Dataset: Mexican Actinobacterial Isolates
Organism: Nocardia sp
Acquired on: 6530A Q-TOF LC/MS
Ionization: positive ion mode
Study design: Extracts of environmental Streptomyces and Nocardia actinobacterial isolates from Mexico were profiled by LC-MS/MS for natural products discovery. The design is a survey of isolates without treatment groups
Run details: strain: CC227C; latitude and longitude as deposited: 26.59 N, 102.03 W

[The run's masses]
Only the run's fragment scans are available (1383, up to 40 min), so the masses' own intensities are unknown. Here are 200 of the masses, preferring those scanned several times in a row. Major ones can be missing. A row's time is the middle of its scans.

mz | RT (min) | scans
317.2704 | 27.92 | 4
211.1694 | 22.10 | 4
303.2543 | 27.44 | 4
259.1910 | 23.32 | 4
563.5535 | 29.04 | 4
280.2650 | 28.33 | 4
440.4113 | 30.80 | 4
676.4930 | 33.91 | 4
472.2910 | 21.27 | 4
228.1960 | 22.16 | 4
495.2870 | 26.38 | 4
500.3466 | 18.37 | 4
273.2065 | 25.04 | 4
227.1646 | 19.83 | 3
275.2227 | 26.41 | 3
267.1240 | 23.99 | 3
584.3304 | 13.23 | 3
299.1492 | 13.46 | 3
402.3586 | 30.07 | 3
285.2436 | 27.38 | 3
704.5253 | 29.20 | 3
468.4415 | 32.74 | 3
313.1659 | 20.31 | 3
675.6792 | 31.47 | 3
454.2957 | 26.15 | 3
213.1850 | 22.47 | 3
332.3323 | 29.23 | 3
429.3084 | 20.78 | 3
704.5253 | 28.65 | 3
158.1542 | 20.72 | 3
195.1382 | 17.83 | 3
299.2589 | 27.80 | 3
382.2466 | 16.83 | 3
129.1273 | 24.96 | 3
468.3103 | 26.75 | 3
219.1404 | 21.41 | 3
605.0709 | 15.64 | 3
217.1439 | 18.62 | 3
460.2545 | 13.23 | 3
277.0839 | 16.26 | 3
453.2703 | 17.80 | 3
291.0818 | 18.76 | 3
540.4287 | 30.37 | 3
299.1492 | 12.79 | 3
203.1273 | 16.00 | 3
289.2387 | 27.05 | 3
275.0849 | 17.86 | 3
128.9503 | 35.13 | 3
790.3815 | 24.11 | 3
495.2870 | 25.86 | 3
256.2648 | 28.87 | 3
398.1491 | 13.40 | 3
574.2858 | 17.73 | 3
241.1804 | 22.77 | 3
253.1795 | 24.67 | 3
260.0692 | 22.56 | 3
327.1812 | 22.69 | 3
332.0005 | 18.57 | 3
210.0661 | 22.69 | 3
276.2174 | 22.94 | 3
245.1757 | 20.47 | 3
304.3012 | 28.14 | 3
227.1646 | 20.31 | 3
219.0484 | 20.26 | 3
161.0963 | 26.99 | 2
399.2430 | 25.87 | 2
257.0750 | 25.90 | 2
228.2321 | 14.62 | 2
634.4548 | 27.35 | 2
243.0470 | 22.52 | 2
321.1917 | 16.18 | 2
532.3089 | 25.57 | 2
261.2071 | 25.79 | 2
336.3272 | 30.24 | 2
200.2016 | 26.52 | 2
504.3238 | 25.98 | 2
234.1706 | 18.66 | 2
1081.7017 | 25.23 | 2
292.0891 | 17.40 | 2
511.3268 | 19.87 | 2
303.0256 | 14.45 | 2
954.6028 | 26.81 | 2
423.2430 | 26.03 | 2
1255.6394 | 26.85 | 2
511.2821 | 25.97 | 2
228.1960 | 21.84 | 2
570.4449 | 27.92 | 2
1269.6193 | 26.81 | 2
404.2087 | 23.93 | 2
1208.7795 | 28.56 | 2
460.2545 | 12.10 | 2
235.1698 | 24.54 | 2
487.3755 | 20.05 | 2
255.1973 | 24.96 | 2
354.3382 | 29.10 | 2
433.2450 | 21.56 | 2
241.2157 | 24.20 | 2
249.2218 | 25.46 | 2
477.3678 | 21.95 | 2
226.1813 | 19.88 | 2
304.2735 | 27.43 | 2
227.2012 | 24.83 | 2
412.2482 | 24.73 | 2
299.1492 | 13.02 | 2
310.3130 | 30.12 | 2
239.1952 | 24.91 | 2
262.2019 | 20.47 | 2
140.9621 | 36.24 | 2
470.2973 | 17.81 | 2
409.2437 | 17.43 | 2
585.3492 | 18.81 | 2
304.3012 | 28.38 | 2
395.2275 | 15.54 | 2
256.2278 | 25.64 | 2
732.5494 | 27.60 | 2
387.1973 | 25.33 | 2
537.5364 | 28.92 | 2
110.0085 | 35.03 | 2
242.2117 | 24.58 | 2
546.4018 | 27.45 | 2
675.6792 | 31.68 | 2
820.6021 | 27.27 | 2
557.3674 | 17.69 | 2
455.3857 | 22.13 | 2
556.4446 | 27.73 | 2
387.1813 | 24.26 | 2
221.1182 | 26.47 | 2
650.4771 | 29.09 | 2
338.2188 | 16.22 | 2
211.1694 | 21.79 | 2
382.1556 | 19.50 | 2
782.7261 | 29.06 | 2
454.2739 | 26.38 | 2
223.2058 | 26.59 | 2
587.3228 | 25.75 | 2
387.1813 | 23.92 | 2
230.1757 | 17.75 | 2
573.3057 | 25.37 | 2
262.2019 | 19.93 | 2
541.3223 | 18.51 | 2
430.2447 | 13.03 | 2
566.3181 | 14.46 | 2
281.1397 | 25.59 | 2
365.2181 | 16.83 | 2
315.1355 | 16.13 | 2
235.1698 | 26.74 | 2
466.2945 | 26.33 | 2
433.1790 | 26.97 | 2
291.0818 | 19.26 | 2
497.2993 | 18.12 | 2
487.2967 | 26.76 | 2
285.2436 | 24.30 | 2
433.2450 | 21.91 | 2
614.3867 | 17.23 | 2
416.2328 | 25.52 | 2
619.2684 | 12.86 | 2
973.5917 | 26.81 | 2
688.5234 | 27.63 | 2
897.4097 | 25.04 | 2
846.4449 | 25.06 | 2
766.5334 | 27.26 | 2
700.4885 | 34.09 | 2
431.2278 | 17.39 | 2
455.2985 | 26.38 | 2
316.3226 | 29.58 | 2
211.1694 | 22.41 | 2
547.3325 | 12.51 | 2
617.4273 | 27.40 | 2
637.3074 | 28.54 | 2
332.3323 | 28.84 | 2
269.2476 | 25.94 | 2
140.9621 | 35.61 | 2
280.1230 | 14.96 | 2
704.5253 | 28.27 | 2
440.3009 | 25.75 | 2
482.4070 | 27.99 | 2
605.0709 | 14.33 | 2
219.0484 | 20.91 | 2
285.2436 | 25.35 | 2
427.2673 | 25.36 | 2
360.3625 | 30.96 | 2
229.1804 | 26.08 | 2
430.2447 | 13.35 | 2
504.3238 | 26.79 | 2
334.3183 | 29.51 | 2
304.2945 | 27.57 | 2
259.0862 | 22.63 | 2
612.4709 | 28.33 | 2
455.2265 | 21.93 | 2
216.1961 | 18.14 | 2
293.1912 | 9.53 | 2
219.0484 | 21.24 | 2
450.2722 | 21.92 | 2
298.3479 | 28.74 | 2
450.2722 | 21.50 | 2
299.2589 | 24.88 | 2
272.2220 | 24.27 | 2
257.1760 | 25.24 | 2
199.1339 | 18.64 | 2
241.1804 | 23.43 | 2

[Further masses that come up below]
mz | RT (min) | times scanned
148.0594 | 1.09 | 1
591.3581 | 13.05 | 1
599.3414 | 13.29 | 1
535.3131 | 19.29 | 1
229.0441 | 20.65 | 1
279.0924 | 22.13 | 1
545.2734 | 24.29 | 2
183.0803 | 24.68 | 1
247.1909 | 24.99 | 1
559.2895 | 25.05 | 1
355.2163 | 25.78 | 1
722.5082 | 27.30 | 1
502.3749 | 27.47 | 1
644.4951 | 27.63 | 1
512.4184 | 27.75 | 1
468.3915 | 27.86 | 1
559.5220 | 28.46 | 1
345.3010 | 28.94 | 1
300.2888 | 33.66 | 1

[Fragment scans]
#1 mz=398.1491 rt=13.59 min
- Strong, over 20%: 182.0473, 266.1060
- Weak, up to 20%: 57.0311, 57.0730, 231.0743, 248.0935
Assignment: Tentatively 2-Methylthioribosyl-trans-zeatin, CSc1nc(NCC=C(C)CO)c2ncn(C3OC(CO)C(O)C3O)c2n1 (C16H23N5O5S, [M+H]+). Confidence 0.69.
Peaks: m/z 266.1060 C11H16N5OS+
Chance of each structure for C16H23N5O5S [M+H]+: 0.69 2-Methylthioribosyl-trans-zeatin, CSc1nc(NCC=C(C)CO)c2ncn(C3OC(CO)C(O)C3O)c2n1; 0.31 something else

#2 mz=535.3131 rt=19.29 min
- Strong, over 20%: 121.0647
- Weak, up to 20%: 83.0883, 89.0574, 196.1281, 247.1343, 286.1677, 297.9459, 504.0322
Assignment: Tentatively OCCOCCOCCOCCOCCOCCOCCOCCOCCOCCOc1ccccc1 (C26H46O11, [M+H]+). Confidence 0.58. Class: Phenol ethers. A better scan would help confirm this.
Peaks: m/z 247.1343 C15H19O3+; m/z 121.0647 C8H9O+
Chance of each structure for C26H46O11 [M+H]+: 0.58 OCCOCCOCCOCCOCCOCCOCCOCCOCCOCCOc1ccccc1; 0.42 something else

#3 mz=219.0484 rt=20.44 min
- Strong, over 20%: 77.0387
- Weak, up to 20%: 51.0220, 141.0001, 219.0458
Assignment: [M+H]+ of C12H10O2S: Diphenylsulfone, O=S(=O)(c1ccccc1)c1ccccc1. Confidence 0.93. Class: Benzene and substituted derivatives.
Peaks: m/z 219.0458 C12H11O2S+ precursor; m/z 141.0001 C6H5O2S+ (piece *S(=O)(=O)c1ccccc1); m/z 77.0387 C6H5+ phenyl; m/z 51.0220 C4H3+
Chance of each structure for C12H10O2S [M+H]+: 0.93 Diphenylsulfone, O=S(=O)(c1ccccc1)c1ccccc1; 0.07 something else

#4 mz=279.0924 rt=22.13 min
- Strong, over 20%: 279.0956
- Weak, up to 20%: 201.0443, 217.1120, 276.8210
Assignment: [M+H]+ of C18H15OP, probably Triphenylphosphine oxide, O=P(c1ccccc1)(c1ccccc1)c1ccccc1.

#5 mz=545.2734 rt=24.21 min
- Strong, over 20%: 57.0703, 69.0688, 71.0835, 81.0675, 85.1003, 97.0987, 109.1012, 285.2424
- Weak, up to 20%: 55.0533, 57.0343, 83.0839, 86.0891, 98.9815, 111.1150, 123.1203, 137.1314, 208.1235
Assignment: A weak lead: LPI 14:0, C23H45O12P, [M+H]+. Confidence 0.66.
Peaks: m/z 285.2424 C17H33O3+; m/z 137.1314 C10H17+; m/z 111.1150 C8H15+; m/z 109.1012 C8H13+; m/z 85.1003 C6H13+; m/z 83.0839 C6H11+; m/z 71.0835 C5H11+; m/z 69.0688 C5H9+; m/z 57.0703 C4H9+; m/z 57.0343 C3H5O+; m/z 55.0533 C4H7+

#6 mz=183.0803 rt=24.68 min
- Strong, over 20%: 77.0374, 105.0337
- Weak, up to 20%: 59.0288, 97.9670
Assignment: [M+H]+ of C13H10O, probably Benzophenone, O=C(c1ccccc1)c1ccccc1. Confidence 0.85. Class: Benzene and substituted derivatives.
Peaks: m/z 105.0337 C7H5O+ benzoyl; m/z 77.0374 C6H5+ phenyl
Chance of each structure for C13H10O [M+H]+: 0.85 Benzophenone, O=C(c1ccccc1)c1ccccc1; 0.15 something else

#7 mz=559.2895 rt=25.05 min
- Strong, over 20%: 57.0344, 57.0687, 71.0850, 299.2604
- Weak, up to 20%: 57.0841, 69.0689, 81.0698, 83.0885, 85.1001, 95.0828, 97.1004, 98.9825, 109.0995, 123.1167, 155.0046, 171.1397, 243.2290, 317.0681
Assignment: A weak lead: LPI 15:0, C24H47O12P, [M+H]+. Confidence 0.56.
Peaks: m/z 299.2604 C18H35O3+; m/z 243.2290 C15H31O2+; m/z 123.1167 C9H15+; m/z 109.0995 C8H13+; m/z 98.9825 H4O4P+; m/z 97.1004 C7H13+; m/z 85.1001 C6H13+; m/z 81.0698 C6H9+; m/z 71.0850 C5H11+; m/z 69.0689 C5H9+; m/z 57.0687 C4H9+; m/z 57.0344 C3H5O+

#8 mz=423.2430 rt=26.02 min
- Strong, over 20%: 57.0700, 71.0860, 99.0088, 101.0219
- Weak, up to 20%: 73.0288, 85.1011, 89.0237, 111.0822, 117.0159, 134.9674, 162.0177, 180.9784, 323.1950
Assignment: [M+H]+ of C20H38O7S; a weak lead is Docusate, CCCCC(CC)COC(=O)CC(C(=O)OCC(CC)CCCC)S(=O)(=O)O or something close to it. Confidence 0.62. Class: Fatty Acyls.
Peaks: m/z 180.9784 C4H5O6S+; m/z 111.0822 C7H11O+; m/z 101.0219 C4H5O3+; m/z 99.0088 C4H3O3+; m/z 89.0237 C3H5O3+; m/z 85.1011 C6H13+; m/z 73.0288 C3H5O2+; m/z 71.0860 C5H11+; m/z 57.0700 C4H9+
Chance of each structure for C20H38O7S [M+H]+: 0.45 Docusate, CCCCC(CC)COC(=O)CC(C(=O)OCC(CC)CCCC)S(=O)(=O)O; 0.09 1,4-dioctoxy-1,4-dioxobutane-2-sulfonic acid, CCCCCCCCOC(=O)CC(C(=O)OCCCCCCCC)S(=O)(=O)O; 0.06 3,4-bis(2-ethylhexoxy)-1,4-dioxobutane-1-sulfonic acid, CCCCC(CC)COC(=O)C(CC(=O)S(=O)(=O)O)OCC(CC)CCCC; 0.04 1,4-di(octan-3-yloxy)-1,4-dioxobutane-2-sulfonic acid, CCCCCC(CC)OC(=O)CC(C(=O)OC(CC)CCCCC)S(=O)(=O)O; 0.03 1,4-bis(6-methylheptoxy)-1,4-dioxobutane-2-sulfonic acid, CC(C)CCCCCOC(=O)CC(C(=O)OCCCCCC(C)C)S(=O)(=O)O; 0.33 something else

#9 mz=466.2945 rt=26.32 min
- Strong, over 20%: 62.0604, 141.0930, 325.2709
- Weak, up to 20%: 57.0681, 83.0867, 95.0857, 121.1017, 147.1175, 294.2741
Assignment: lysophosphatidylethanolamine; LPE 17:1; C22H44NO7P; [M+H]+.
Peaks: m/z 325.2709 C20H37O3+; m/z 147.1175 C11H15+; m/z 121.1017 C9H13+; m/z 95.0857 C7H11+; m/z 83.0867 C6H11+; m/z 62.0604 C2H8NO+; m/z 57.0681 C4H9+

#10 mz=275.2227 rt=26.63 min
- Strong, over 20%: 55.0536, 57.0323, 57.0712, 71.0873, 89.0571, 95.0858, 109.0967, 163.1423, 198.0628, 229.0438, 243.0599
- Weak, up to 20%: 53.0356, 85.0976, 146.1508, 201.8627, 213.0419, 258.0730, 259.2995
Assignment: Lipid MG 12:0 (C15H30O4, [M+H]+); chains and positions are not fixed. Confidence 1.00.
Peaks: m/z 95.0858 C7H11+; m/z 71.0873 C5H11+; m/z 57.0712 C4H9+; m/z 57.0323 C3H5O+; m/z 55.0536 C4H7+

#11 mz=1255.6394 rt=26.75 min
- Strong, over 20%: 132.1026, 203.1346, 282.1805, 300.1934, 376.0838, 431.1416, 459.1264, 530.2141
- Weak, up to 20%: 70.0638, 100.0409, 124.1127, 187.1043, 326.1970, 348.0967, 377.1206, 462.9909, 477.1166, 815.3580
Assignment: Likely Actinomycin D, Cc1c2oc3c(C)ccc(C(=O)NC4C(=O)NC(C(C)C)C(=O)N5CCCC5C(=O)N(C)CC(=O)N(C)C(C(C)C)C(=O)OC4C)c3nc-2c(C(=O)NC2C(=O)NC(C(C)C)C(=O)N3CCCC3C(=O)N(C)CC(=O)N(C)C(C(C)C)C(=O)OC2C)c(N)c1=O or a close isomer (C62H86N12O16, [M+H]+). Confidence 0.77. Class: Peptidomimetics.
Peaks: m/z 132.1026 C6H14NO2+; m/z 124.1127 C8H14N+; m/z 100.0409 C4H6NO2+; m/z 70.0638 C4H8N+

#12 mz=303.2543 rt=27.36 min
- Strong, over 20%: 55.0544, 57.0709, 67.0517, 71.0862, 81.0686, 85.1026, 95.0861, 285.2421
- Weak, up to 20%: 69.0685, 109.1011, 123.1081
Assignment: Level 3: C17H34O4 | [M+H]+ | MG 14:0 or isomer. Belongs to monoacylglycerol.
Peaks: m/z 285.2421 C17H33O3+ (loss of H2O); m/z 109.1011 C8H13+; m/z 95.0861 C7H11+; m/z 85.1026 C6H13+; m/z 81.0686 C6H9+; m/z 71.0862 C5H11+; m/z 69.0685 C5H9+; m/z 57.0709 C4H9+; m/z 55.0544 C4H7+

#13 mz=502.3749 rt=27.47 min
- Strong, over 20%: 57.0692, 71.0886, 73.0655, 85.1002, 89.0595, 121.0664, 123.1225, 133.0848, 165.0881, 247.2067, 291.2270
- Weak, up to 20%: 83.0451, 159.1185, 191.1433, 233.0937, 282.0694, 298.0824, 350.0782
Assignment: [M+NH4]+ of C27H48O7; a weak lead is CCCCCCCCCc1ccc(OCCOCCOCCOCCOCCOCCO)cc1 or something close to it. Confidence 0.52. Class: Phenol ethers.
Peaks: m/z 247.2067 C17H27O+; m/z 191.1433 C13H19O+; m/z 159.1185 C12H15+; m/z 121.0664 C8H9O+; m/z 85.1002 C6H13+; m/z 73.0655 C4H9O+; m/z 57.0692 C4H9+
Chance of each structure for C27H48O7 [M+NH4]+: 0.41 CCCCCCCCCc1ccc(OCCOCCOCCOCCOCCOCCO)cc1; 0.15 CCCCCCC(C)(C)c1ccc(OCCOCCOCCOCCOCCOCCO)cc1; 0.05 CCCCCCCCCc1ccccc1OCCOCCOCCOCCOCCOCCO; 0.39 something else

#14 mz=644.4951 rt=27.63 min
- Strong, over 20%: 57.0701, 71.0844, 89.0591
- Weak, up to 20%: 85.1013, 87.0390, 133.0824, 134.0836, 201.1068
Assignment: [M+NH4]+ of C32H66O11; a weak lead is CCCCCCCCCCCCOCCOCCOCCOCCOCCOCCOCCOCCOCCOCCO or something close to it. Confidence 0.51. Class: Organooxygen compounds.
Peaks: m/z 89.0591 C4H9O2+; m/z 85.1013 C6H13+; m/z 71.0844 C5H11+; m/z 57.0701 C4H9+

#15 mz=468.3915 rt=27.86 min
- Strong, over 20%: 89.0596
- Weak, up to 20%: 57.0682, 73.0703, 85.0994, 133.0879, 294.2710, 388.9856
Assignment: [M+NH4]+ of C24H50O7; a weak lead is Hexaethylene glycol monododecyl ether, CCCCCCCCCCCCOCCOCCOCCOCCOCCOCCO or something close to it. Confidence 0.57. Class: Organooxygen compounds.
Peaks: m/z 85.0994 C6H13+; m/z 57.0682 C4H9+

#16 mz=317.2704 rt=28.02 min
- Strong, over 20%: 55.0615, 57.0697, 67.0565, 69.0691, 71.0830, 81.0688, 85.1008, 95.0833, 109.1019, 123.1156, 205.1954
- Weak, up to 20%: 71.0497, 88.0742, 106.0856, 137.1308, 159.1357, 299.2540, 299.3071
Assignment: Likely the lipid MG 15:0 (C18H36O4, [M+H]+). Confidence 0.88.
Peaks: m/z 299.2540 C18H35O3+ (loss of H2O); m/z 205.1954 C15H25+; m/z 137.1308 C10H17+; m/z 123.1156 C9H15+; m/z 109.1019 C8H13+; m/z 85.1008 C6H13+; m/z 81.0688 C6H9+; m/z 71.0497 C4H7O+; m/z 69.0691 C5H9+; m/z 57.0697 C4H9+

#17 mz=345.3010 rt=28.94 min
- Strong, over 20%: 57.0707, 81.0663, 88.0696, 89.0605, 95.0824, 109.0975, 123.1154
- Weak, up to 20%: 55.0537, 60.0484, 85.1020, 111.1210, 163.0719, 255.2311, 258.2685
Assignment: A weak lead: MG 17:0, C20H40O4, [M+H]+. Confidence 0.53.
Peaks: m/z 255.2311 C16H31O2+ (loss of C4H10O2); m/z 123.1154 C9H15+; m/z 85.1020 C6H13+; m/z 57.0707 C4H9+; m/z 55.0537 C4H7+

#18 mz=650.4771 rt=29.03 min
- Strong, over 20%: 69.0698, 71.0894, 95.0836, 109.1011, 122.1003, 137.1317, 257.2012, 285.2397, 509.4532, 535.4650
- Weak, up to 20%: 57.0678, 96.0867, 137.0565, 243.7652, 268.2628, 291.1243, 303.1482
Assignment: [M+H]+ of PE 29:0, C34H68NO8P (rule-based lipid annotation).
Peaks: m/z 509.4532 C32H61O4+; m/z 291.1243 C16H19O5+; m/z 285.2397 C17H33O3+; m/z 268.2628 C17H34NO+; m/z 137.1317 C10H17+; m/z 109.1011 C8H13+; m/z 95.0836 C7H11+; m/z 69.0698 C5H9+

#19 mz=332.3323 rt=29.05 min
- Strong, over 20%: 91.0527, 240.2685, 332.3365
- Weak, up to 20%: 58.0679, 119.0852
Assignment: [M]+ of C23H42N: Benzyl-dimethyl-tetradecylammonium, CCCCCCCCCCCCCC[N+](C)(C)Cc1ccccc1, or an isomer much like it. Confidence 0.97. Class: Benzene and substituted derivatives.
Peaks: m/z 240.2685 C16H34N+ (loss of C7H8); m/z 119.0852 C9H11+; m/z 91.0527 C7H7+

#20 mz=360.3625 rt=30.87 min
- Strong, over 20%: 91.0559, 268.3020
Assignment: [M]+ of C25H46N: Cetalkonium, CCCCCCCCCCCCCCCC[N+](C)(C)Cc1ccccc1, or an isomer much like it. Confidence 0.97. Class: Benzene and substituted derivatives.
Peaks: m/z 268.3020 C18H38N+ (loss of C7H8); m/z 91.0559 C7H7+

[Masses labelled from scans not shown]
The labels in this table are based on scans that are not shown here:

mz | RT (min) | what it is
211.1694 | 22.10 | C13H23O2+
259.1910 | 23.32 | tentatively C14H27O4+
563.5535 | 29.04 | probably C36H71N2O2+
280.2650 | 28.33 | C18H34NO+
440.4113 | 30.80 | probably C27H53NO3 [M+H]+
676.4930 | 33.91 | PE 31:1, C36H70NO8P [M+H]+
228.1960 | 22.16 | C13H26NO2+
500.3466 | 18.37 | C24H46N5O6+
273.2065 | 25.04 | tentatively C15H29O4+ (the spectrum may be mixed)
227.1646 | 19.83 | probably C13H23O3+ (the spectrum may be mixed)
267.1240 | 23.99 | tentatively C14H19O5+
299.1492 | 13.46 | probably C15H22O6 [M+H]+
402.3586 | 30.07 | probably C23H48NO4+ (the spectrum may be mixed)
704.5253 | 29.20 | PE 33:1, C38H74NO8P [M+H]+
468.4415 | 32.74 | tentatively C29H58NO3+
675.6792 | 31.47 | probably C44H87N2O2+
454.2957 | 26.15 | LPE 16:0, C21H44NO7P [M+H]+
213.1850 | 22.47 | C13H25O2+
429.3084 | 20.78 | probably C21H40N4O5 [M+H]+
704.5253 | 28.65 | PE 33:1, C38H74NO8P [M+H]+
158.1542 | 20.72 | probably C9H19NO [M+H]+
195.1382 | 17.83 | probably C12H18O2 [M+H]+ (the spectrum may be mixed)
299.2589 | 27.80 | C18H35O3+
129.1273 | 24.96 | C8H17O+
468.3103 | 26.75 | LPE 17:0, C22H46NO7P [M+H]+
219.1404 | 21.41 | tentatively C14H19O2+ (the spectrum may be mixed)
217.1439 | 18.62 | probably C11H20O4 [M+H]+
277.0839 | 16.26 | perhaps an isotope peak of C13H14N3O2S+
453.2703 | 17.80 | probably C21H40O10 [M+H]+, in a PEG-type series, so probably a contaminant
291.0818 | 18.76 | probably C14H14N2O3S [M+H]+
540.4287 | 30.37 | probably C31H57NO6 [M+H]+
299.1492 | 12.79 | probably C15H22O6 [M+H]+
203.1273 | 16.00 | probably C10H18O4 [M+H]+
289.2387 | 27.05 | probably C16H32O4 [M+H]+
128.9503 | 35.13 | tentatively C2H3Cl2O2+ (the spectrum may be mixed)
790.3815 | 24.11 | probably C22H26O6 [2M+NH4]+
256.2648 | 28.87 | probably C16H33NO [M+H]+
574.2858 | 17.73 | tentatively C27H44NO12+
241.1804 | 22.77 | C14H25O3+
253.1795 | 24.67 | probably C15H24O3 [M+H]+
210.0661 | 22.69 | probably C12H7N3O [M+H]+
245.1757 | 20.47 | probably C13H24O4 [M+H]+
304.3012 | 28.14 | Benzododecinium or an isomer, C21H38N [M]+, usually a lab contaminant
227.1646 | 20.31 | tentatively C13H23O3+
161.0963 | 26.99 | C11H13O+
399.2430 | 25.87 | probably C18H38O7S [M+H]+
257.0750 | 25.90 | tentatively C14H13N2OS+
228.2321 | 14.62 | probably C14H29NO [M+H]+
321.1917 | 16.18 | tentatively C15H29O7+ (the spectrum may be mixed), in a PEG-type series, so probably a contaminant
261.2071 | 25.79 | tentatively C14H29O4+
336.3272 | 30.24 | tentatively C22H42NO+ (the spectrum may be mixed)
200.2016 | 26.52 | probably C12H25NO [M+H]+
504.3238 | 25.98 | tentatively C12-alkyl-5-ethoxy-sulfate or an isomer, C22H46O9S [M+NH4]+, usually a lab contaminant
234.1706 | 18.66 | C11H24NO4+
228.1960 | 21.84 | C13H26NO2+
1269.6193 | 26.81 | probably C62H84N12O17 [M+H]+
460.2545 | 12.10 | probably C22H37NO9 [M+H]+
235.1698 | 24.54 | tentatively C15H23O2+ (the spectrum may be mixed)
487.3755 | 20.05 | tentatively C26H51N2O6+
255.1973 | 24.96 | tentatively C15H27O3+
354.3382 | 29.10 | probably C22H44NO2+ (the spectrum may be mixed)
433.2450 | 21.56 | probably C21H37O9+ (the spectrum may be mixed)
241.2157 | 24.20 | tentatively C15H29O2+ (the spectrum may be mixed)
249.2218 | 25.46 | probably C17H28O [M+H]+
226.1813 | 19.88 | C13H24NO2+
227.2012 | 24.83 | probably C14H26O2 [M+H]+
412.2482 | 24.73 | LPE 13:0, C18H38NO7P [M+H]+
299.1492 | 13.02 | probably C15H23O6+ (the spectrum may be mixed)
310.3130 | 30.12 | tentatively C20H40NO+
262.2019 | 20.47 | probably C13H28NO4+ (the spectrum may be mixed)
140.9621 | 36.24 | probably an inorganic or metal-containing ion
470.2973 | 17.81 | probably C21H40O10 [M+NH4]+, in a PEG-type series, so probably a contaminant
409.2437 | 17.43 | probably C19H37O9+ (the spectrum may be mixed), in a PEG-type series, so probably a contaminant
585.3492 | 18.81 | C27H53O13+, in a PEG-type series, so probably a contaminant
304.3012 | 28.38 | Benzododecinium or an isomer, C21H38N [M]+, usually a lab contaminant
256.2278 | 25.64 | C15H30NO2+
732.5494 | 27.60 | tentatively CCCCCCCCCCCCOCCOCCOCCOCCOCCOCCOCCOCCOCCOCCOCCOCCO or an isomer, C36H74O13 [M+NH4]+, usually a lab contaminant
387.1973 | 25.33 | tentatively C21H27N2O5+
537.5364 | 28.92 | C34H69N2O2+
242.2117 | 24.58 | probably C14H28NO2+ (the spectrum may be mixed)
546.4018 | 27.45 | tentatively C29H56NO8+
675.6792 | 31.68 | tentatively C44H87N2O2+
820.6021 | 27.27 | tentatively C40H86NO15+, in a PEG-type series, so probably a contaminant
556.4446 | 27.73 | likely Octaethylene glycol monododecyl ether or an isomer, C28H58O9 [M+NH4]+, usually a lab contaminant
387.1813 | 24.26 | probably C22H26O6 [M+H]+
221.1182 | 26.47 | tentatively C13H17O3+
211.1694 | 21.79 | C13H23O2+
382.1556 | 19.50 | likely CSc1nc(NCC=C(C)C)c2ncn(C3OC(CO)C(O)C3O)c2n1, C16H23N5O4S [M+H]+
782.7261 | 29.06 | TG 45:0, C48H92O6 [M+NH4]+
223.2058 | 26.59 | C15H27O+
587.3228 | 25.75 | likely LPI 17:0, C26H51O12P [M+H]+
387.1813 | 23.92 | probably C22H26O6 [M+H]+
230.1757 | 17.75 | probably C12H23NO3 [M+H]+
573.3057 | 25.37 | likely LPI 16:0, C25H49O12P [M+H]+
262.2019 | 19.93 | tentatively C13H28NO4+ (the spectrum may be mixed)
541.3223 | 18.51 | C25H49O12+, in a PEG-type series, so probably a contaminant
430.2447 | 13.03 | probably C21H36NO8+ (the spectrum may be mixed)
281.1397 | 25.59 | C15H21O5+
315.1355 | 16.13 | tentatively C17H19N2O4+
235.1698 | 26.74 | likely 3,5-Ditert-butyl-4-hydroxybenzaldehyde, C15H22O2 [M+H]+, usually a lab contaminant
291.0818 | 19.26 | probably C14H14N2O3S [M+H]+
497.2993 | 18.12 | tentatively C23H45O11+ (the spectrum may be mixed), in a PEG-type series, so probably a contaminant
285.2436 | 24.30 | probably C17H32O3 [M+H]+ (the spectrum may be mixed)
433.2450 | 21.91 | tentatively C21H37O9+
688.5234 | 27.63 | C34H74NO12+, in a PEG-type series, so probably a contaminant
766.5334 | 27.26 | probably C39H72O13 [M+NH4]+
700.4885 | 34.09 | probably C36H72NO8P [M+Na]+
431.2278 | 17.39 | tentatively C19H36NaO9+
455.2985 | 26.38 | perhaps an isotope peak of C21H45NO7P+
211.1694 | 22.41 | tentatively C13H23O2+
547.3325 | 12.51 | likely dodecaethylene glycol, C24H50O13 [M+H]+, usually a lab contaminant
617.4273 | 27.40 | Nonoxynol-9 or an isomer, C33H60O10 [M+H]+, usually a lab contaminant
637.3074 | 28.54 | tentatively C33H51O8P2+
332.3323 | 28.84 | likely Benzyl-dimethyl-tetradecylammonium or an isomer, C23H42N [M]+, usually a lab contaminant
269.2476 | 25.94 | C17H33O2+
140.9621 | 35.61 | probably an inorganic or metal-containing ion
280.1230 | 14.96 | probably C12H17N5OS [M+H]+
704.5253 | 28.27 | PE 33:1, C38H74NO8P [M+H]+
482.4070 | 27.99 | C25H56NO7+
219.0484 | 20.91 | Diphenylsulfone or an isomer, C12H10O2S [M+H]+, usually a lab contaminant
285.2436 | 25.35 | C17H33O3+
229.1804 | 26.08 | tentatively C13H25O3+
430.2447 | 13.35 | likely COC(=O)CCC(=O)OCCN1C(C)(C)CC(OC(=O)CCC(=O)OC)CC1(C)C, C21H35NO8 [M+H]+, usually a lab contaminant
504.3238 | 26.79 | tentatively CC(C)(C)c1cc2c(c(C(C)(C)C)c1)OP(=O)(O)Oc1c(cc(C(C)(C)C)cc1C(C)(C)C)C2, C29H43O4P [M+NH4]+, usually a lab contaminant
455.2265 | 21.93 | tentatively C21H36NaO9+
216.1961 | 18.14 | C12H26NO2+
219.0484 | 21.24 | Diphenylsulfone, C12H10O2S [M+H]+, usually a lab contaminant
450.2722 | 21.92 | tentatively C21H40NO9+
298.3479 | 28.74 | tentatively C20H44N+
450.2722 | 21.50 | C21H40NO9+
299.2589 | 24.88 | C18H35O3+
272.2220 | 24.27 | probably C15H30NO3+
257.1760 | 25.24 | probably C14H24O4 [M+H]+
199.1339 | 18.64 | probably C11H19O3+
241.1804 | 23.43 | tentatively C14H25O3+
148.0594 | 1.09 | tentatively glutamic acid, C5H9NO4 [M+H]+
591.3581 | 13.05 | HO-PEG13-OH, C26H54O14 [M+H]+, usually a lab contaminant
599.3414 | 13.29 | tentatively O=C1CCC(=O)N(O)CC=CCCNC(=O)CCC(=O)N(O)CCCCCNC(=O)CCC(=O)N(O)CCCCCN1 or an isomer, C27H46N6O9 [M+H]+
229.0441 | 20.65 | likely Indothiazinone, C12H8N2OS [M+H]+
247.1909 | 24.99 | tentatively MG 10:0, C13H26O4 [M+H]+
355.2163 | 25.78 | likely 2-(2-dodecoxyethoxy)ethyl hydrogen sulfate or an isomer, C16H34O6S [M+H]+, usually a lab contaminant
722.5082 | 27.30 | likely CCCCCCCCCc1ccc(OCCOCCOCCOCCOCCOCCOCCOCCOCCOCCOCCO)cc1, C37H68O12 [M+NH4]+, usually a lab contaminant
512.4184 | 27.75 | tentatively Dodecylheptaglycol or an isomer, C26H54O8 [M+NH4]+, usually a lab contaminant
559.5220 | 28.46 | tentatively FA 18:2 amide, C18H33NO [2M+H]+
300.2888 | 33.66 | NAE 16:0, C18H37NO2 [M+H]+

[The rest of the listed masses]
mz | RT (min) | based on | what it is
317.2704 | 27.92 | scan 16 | likely MG 15:0, C18H36O4 [M+H]+
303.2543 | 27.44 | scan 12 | tentatively MG 14:0 or an isomer, C17H34O4 [M+H]+
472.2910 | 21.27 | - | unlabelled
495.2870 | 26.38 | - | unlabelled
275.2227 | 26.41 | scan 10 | MG 12:0, C15H30O4 [M+H]+
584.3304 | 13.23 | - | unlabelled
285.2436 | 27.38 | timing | probably [M+H-H2O]+ of the molecule that gives 303.2543 (tentatively MG 14:0 or an isomer)
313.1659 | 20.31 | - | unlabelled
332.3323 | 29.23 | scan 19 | Benzyl-dimethyl-tetradecylammonium or an isomer, C23H42N [M]+, usually a lab contaminant
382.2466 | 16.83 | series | likely a PEG-type polymer or detergent, one of a series 44.026 Da apart in neutral mass
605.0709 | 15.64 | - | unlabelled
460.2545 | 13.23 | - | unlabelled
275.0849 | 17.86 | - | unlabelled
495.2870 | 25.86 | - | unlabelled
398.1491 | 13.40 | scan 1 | tentatively 2-Methylthioribosyl-trans-zeatin, C16H23N5O5S [M+H]+
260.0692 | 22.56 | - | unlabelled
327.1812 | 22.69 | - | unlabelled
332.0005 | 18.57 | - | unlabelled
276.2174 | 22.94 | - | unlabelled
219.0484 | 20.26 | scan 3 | Diphenylsulfone, C12H10O2S [M+H]+, usually a lab contaminant
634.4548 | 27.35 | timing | probably [M+NH4]+ of the molecule that gives 617.4273 (Nonoxynol-9 or an isomer), usually a lab contaminant
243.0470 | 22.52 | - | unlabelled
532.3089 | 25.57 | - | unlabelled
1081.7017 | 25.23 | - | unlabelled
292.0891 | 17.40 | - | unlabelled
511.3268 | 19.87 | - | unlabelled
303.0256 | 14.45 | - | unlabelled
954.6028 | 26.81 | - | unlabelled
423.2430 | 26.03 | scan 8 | tentatively Docusate or an isomer, C20H38O7S [M+H]+, usually a lab contaminant
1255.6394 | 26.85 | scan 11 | likely Actinomycin D or an isomer, C62H86N12O16 [M+H]+
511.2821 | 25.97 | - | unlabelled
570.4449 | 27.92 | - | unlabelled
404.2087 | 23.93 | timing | probably [M+NH4]+ of the molecule that gives 387.1813 (C22H26O6)
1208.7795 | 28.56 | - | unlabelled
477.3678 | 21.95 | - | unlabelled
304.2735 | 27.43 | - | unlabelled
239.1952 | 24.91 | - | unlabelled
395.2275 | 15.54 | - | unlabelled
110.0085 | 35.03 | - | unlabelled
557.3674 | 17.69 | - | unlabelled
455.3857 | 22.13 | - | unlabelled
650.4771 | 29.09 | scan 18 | PE 29:0, C34H68NO8P [M+H]+
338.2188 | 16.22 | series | likely a PEG-type polymer or detergent, one of a series 44.026 Da apart in neutral mass
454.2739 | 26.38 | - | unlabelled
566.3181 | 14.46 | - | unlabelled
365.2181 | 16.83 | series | likely a PEG-type polymer or detergent, one of a series 44.026 Da apart in neutral mass
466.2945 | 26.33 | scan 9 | LPE 17:1, C22H44NO7P [M+H]+
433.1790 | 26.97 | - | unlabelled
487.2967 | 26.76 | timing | probably [M+H]+ of the molecule that gives 504.3238 (C29H43O4P), usually a lab contaminant
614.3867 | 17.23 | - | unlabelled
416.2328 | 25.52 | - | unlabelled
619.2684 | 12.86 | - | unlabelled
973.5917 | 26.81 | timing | probably [2M+H]+ of the molecule that gives 504.3238 (C29H43O4P), usually a lab contaminant
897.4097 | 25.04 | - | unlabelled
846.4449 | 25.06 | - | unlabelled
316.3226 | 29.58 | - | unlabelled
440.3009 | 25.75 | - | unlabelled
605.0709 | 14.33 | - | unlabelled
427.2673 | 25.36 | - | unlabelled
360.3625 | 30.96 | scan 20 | Cetalkonium or an isomer, C25H46N [M]+, usually a lab contaminant
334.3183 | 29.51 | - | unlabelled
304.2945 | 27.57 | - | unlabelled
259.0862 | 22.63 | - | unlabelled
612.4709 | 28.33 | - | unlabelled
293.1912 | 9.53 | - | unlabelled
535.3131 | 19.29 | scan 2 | tentatively OCCOCCOCCOCCOCCOCCOCCOCCOCCOCCOc1ccccc1, C26H46O11 [M+H]+, usually a lab contaminant
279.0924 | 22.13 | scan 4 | likely Triphenylphosphine oxide, C18H15OP [M+H]+, usually a lab contaminant
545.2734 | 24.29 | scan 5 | tentatively LPI 14:0, C23H45O12P [M+H]+
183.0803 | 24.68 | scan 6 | likely Benzophenone, C13H10O [M+H]+, usually a lab contaminant
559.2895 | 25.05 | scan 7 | tentatively LPI 15:0, C24H47O12P [M+H]+
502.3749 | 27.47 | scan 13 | tentatively CCCCCCCCCc1ccc(OCCOCCOCCOCCOCCOCCO)cc1 or an isomer, C27H48O7 [M+NH4]+, usually a lab contaminant
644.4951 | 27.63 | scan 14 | tentatively CCCCCCCCCCCCOCCOCCOCCOCCOCCOCCOCCOCCOCCOCCO or an isomer, C32H66O11 [M+NH4]+, usually a lab contaminant
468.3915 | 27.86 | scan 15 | tentatively Hexaethylene glycol monododecyl ether or an isomer, C24H50O7 [M+NH4]+, usually a lab contaminant
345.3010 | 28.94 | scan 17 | tentatively MG 17:0, C20H40O4 [M+H]+

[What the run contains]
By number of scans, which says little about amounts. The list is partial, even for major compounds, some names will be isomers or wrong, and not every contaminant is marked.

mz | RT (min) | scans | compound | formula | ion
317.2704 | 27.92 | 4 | likely MG 15:0 | C18H36O4 | [M+H]+
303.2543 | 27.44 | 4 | tentatively MG 14:0 or an isomer | C17H34O4 | [M+H]+
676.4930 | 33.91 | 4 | PE 31:1 | C36H70NO8P | [M+H]+
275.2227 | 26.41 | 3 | MG 12:0 | C15H30O4 | [M+H]+
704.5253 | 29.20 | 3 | PE 33:1 | C38H74NO8P | [M+H]+
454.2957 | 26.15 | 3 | LPE 16:0 | C21H44NO7P | [M+H]+
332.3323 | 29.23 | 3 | Benzyl-dimethyl-tetradecylammonium or an isomer, usually a lab contaminant | C23H42N | [M]+
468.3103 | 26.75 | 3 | LPE 17:0 | C22H46NO7P | [M+H]+
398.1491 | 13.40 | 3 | tentatively 2-Methylthioribosyl-trans-zeatin | C16H23N5O5S | [M+H]+
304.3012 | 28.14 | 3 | Benzododecinium or an isomer, usually a lab contaminant | C21H38N | [M]+
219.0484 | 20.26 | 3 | Diphenylsulfone, usually a lab contaminant | C12H10O2S | [M+H]+
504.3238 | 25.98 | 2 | tentatively C12-alkyl-5-ethoxy-sulfate or an isomer, usually a lab contaminant | C22H46O9S | [M+NH4]+
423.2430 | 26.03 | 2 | tentatively Docusate or an isomer, usually a lab contaminant | C20H38O7S | [M+H]+
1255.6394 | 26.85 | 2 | likely Actinomycin D or an isomer | C62H86N12O16 | [M+H]+
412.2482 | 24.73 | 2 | LPE 13:0 | C18H38NO7P | [M+H]+
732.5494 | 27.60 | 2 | tentatively CCCCCCCCCCCCOCCOCCOCCOCCOCCOCCOCCOCCOCCOCCOCCOCCO or an isomer, usually a lab contaminant | C36H74O13 | [M+NH4]+
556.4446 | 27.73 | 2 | likely Octaethylene glycol monododecyl ether or an isomer, usually a lab contaminant | C28H58O9 | [M+NH4]+
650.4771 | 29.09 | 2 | PE 29:0 | C34H68NO8P | [M+H]+
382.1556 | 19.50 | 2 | likely CSc1nc(NCC=C(C)C)c2ncn(C3OC(CO)C(O)C3O)c2n1 | C16H23N5O4S | [M+H]+
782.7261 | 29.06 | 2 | TG 45:0 | C48H92O6 | [M+NH4]+
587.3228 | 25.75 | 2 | likely LPI 17:0 | C26H51O12P | [M+H]+
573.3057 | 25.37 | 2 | likely LPI 16:0 | C25H49O12P | [M+H]+
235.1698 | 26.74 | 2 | likely 3,5-Ditert-butyl-4-hydroxybenzaldehyde, usually a lab contaminant | C15H22O2 | [M+H]+
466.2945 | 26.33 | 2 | LPE 17:1 | C22H44NO7P | [M+H]+
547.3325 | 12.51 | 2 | likely dodecaethylene glycol, usually a lab contaminant | C24H50O13 | [M+H]+
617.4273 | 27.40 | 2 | Nonoxynol-9 or an isomer, usually a lab contaminant | C33H60O10 | [M+H]+
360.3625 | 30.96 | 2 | Cetalkonium or an isomer, usually a lab contaminant | C25H46N | [M]+
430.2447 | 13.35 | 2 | likely COC(=O)CCC(=O)OCCN1C(C)(C)CC(OC(=O)CCC(=O)OC)CC1(C)C, usually a lab contaminant | C21H35NO8 | [M+H]+
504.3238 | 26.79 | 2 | tentatively CC(C)(C)c1cc2c(c(C(C)(C)C)c1)OP(=O)(O)Oc1c(cc(C(C)(C)C)cc1C(C)(C)C)C2, usually a lab contaminant | C29H43O4P | [M+NH4]+
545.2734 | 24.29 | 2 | tentatively LPI 14:0 | C23H45O12P | [M+H]+
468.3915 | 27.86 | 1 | tentatively Hexaethylene glycol monododecyl ether or an isomer, usually a lab contaminant | C24H50O7 | [M+NH4]+
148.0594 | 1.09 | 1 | tentatively glutamic acid | C5H9NO4 | [M+H]+
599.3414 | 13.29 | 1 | tentatively O=C1CCC(=O)N(O)CC=CCCNC(=O)CCC(=O)N(O)CCCCCNC(=O)CCC(=O)N(O)CCCCCN1 or an isomer | C27H46N6O9 | [M+H]+
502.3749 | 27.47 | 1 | tentatively CCCCCCCCCc1ccc(OCCOCCOCCOCCOCCOCCO)cc1 or an isomer, usually a lab contaminant | C27H48O7 | [M+NH4]+
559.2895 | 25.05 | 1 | tentatively LPI 15:0 | C24H47O12P | [M+H]+
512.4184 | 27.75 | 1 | tentatively Dodecylheptaglycol or an isomer, usually a lab contaminant | C26H54O8 | [M+NH4]+
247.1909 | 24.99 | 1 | tentatively MG 10:0 | C13H26O4 | [M+H]+
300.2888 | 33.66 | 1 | NAE 16:0 | C18H37NO2 | [M+H]+
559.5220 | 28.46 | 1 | tentatively FA 18:2 amide | C18H33NO | [2M+H]+
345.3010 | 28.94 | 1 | tentatively MG 17:0 | C20H40O4 | [M+H]+
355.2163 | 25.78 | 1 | likely 2-(2-dodecoxyethoxy)ethyl hydrogen sulfate or an isomer, usually a lab contaminant | C16H34O6S | [M+H]+
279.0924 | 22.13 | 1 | likely Triphenylphosphine oxide, usually a lab contaminant | C18H15OP | [M+H]+
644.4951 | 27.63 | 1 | tentatively CCCCCCCCCCCCOCCOCCOCCOCCOCCOCCOCCOCCOCCOCCO or an isomer, usually a lab contaminant | C32H66O11 | [M+NH4]+
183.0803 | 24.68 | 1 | likely Benzophenone, usually a lab contaminant | C13H10O | [M+H]+
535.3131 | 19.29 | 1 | tentatively OCCOCCOCCOCCOCCOCCOCCOCCOCCOCCOc1ccccc1, usually a lab contaminant | C26H46O11 | [M+H]+
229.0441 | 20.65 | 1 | likely Indothiazinone | C12H8N2OS | [M+H]+
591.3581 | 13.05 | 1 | HO-PEG13-OH, usually a lab contaminant | C26H54O14 | [M+H]+
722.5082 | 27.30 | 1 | likely CCCCCCCCCc1ccc(OCCOCCOCCOCCOCCOCCOCCOCCOCCOCCOCCO)cc1, usually a lab contaminant | C37H68O12 | [M+NH4]+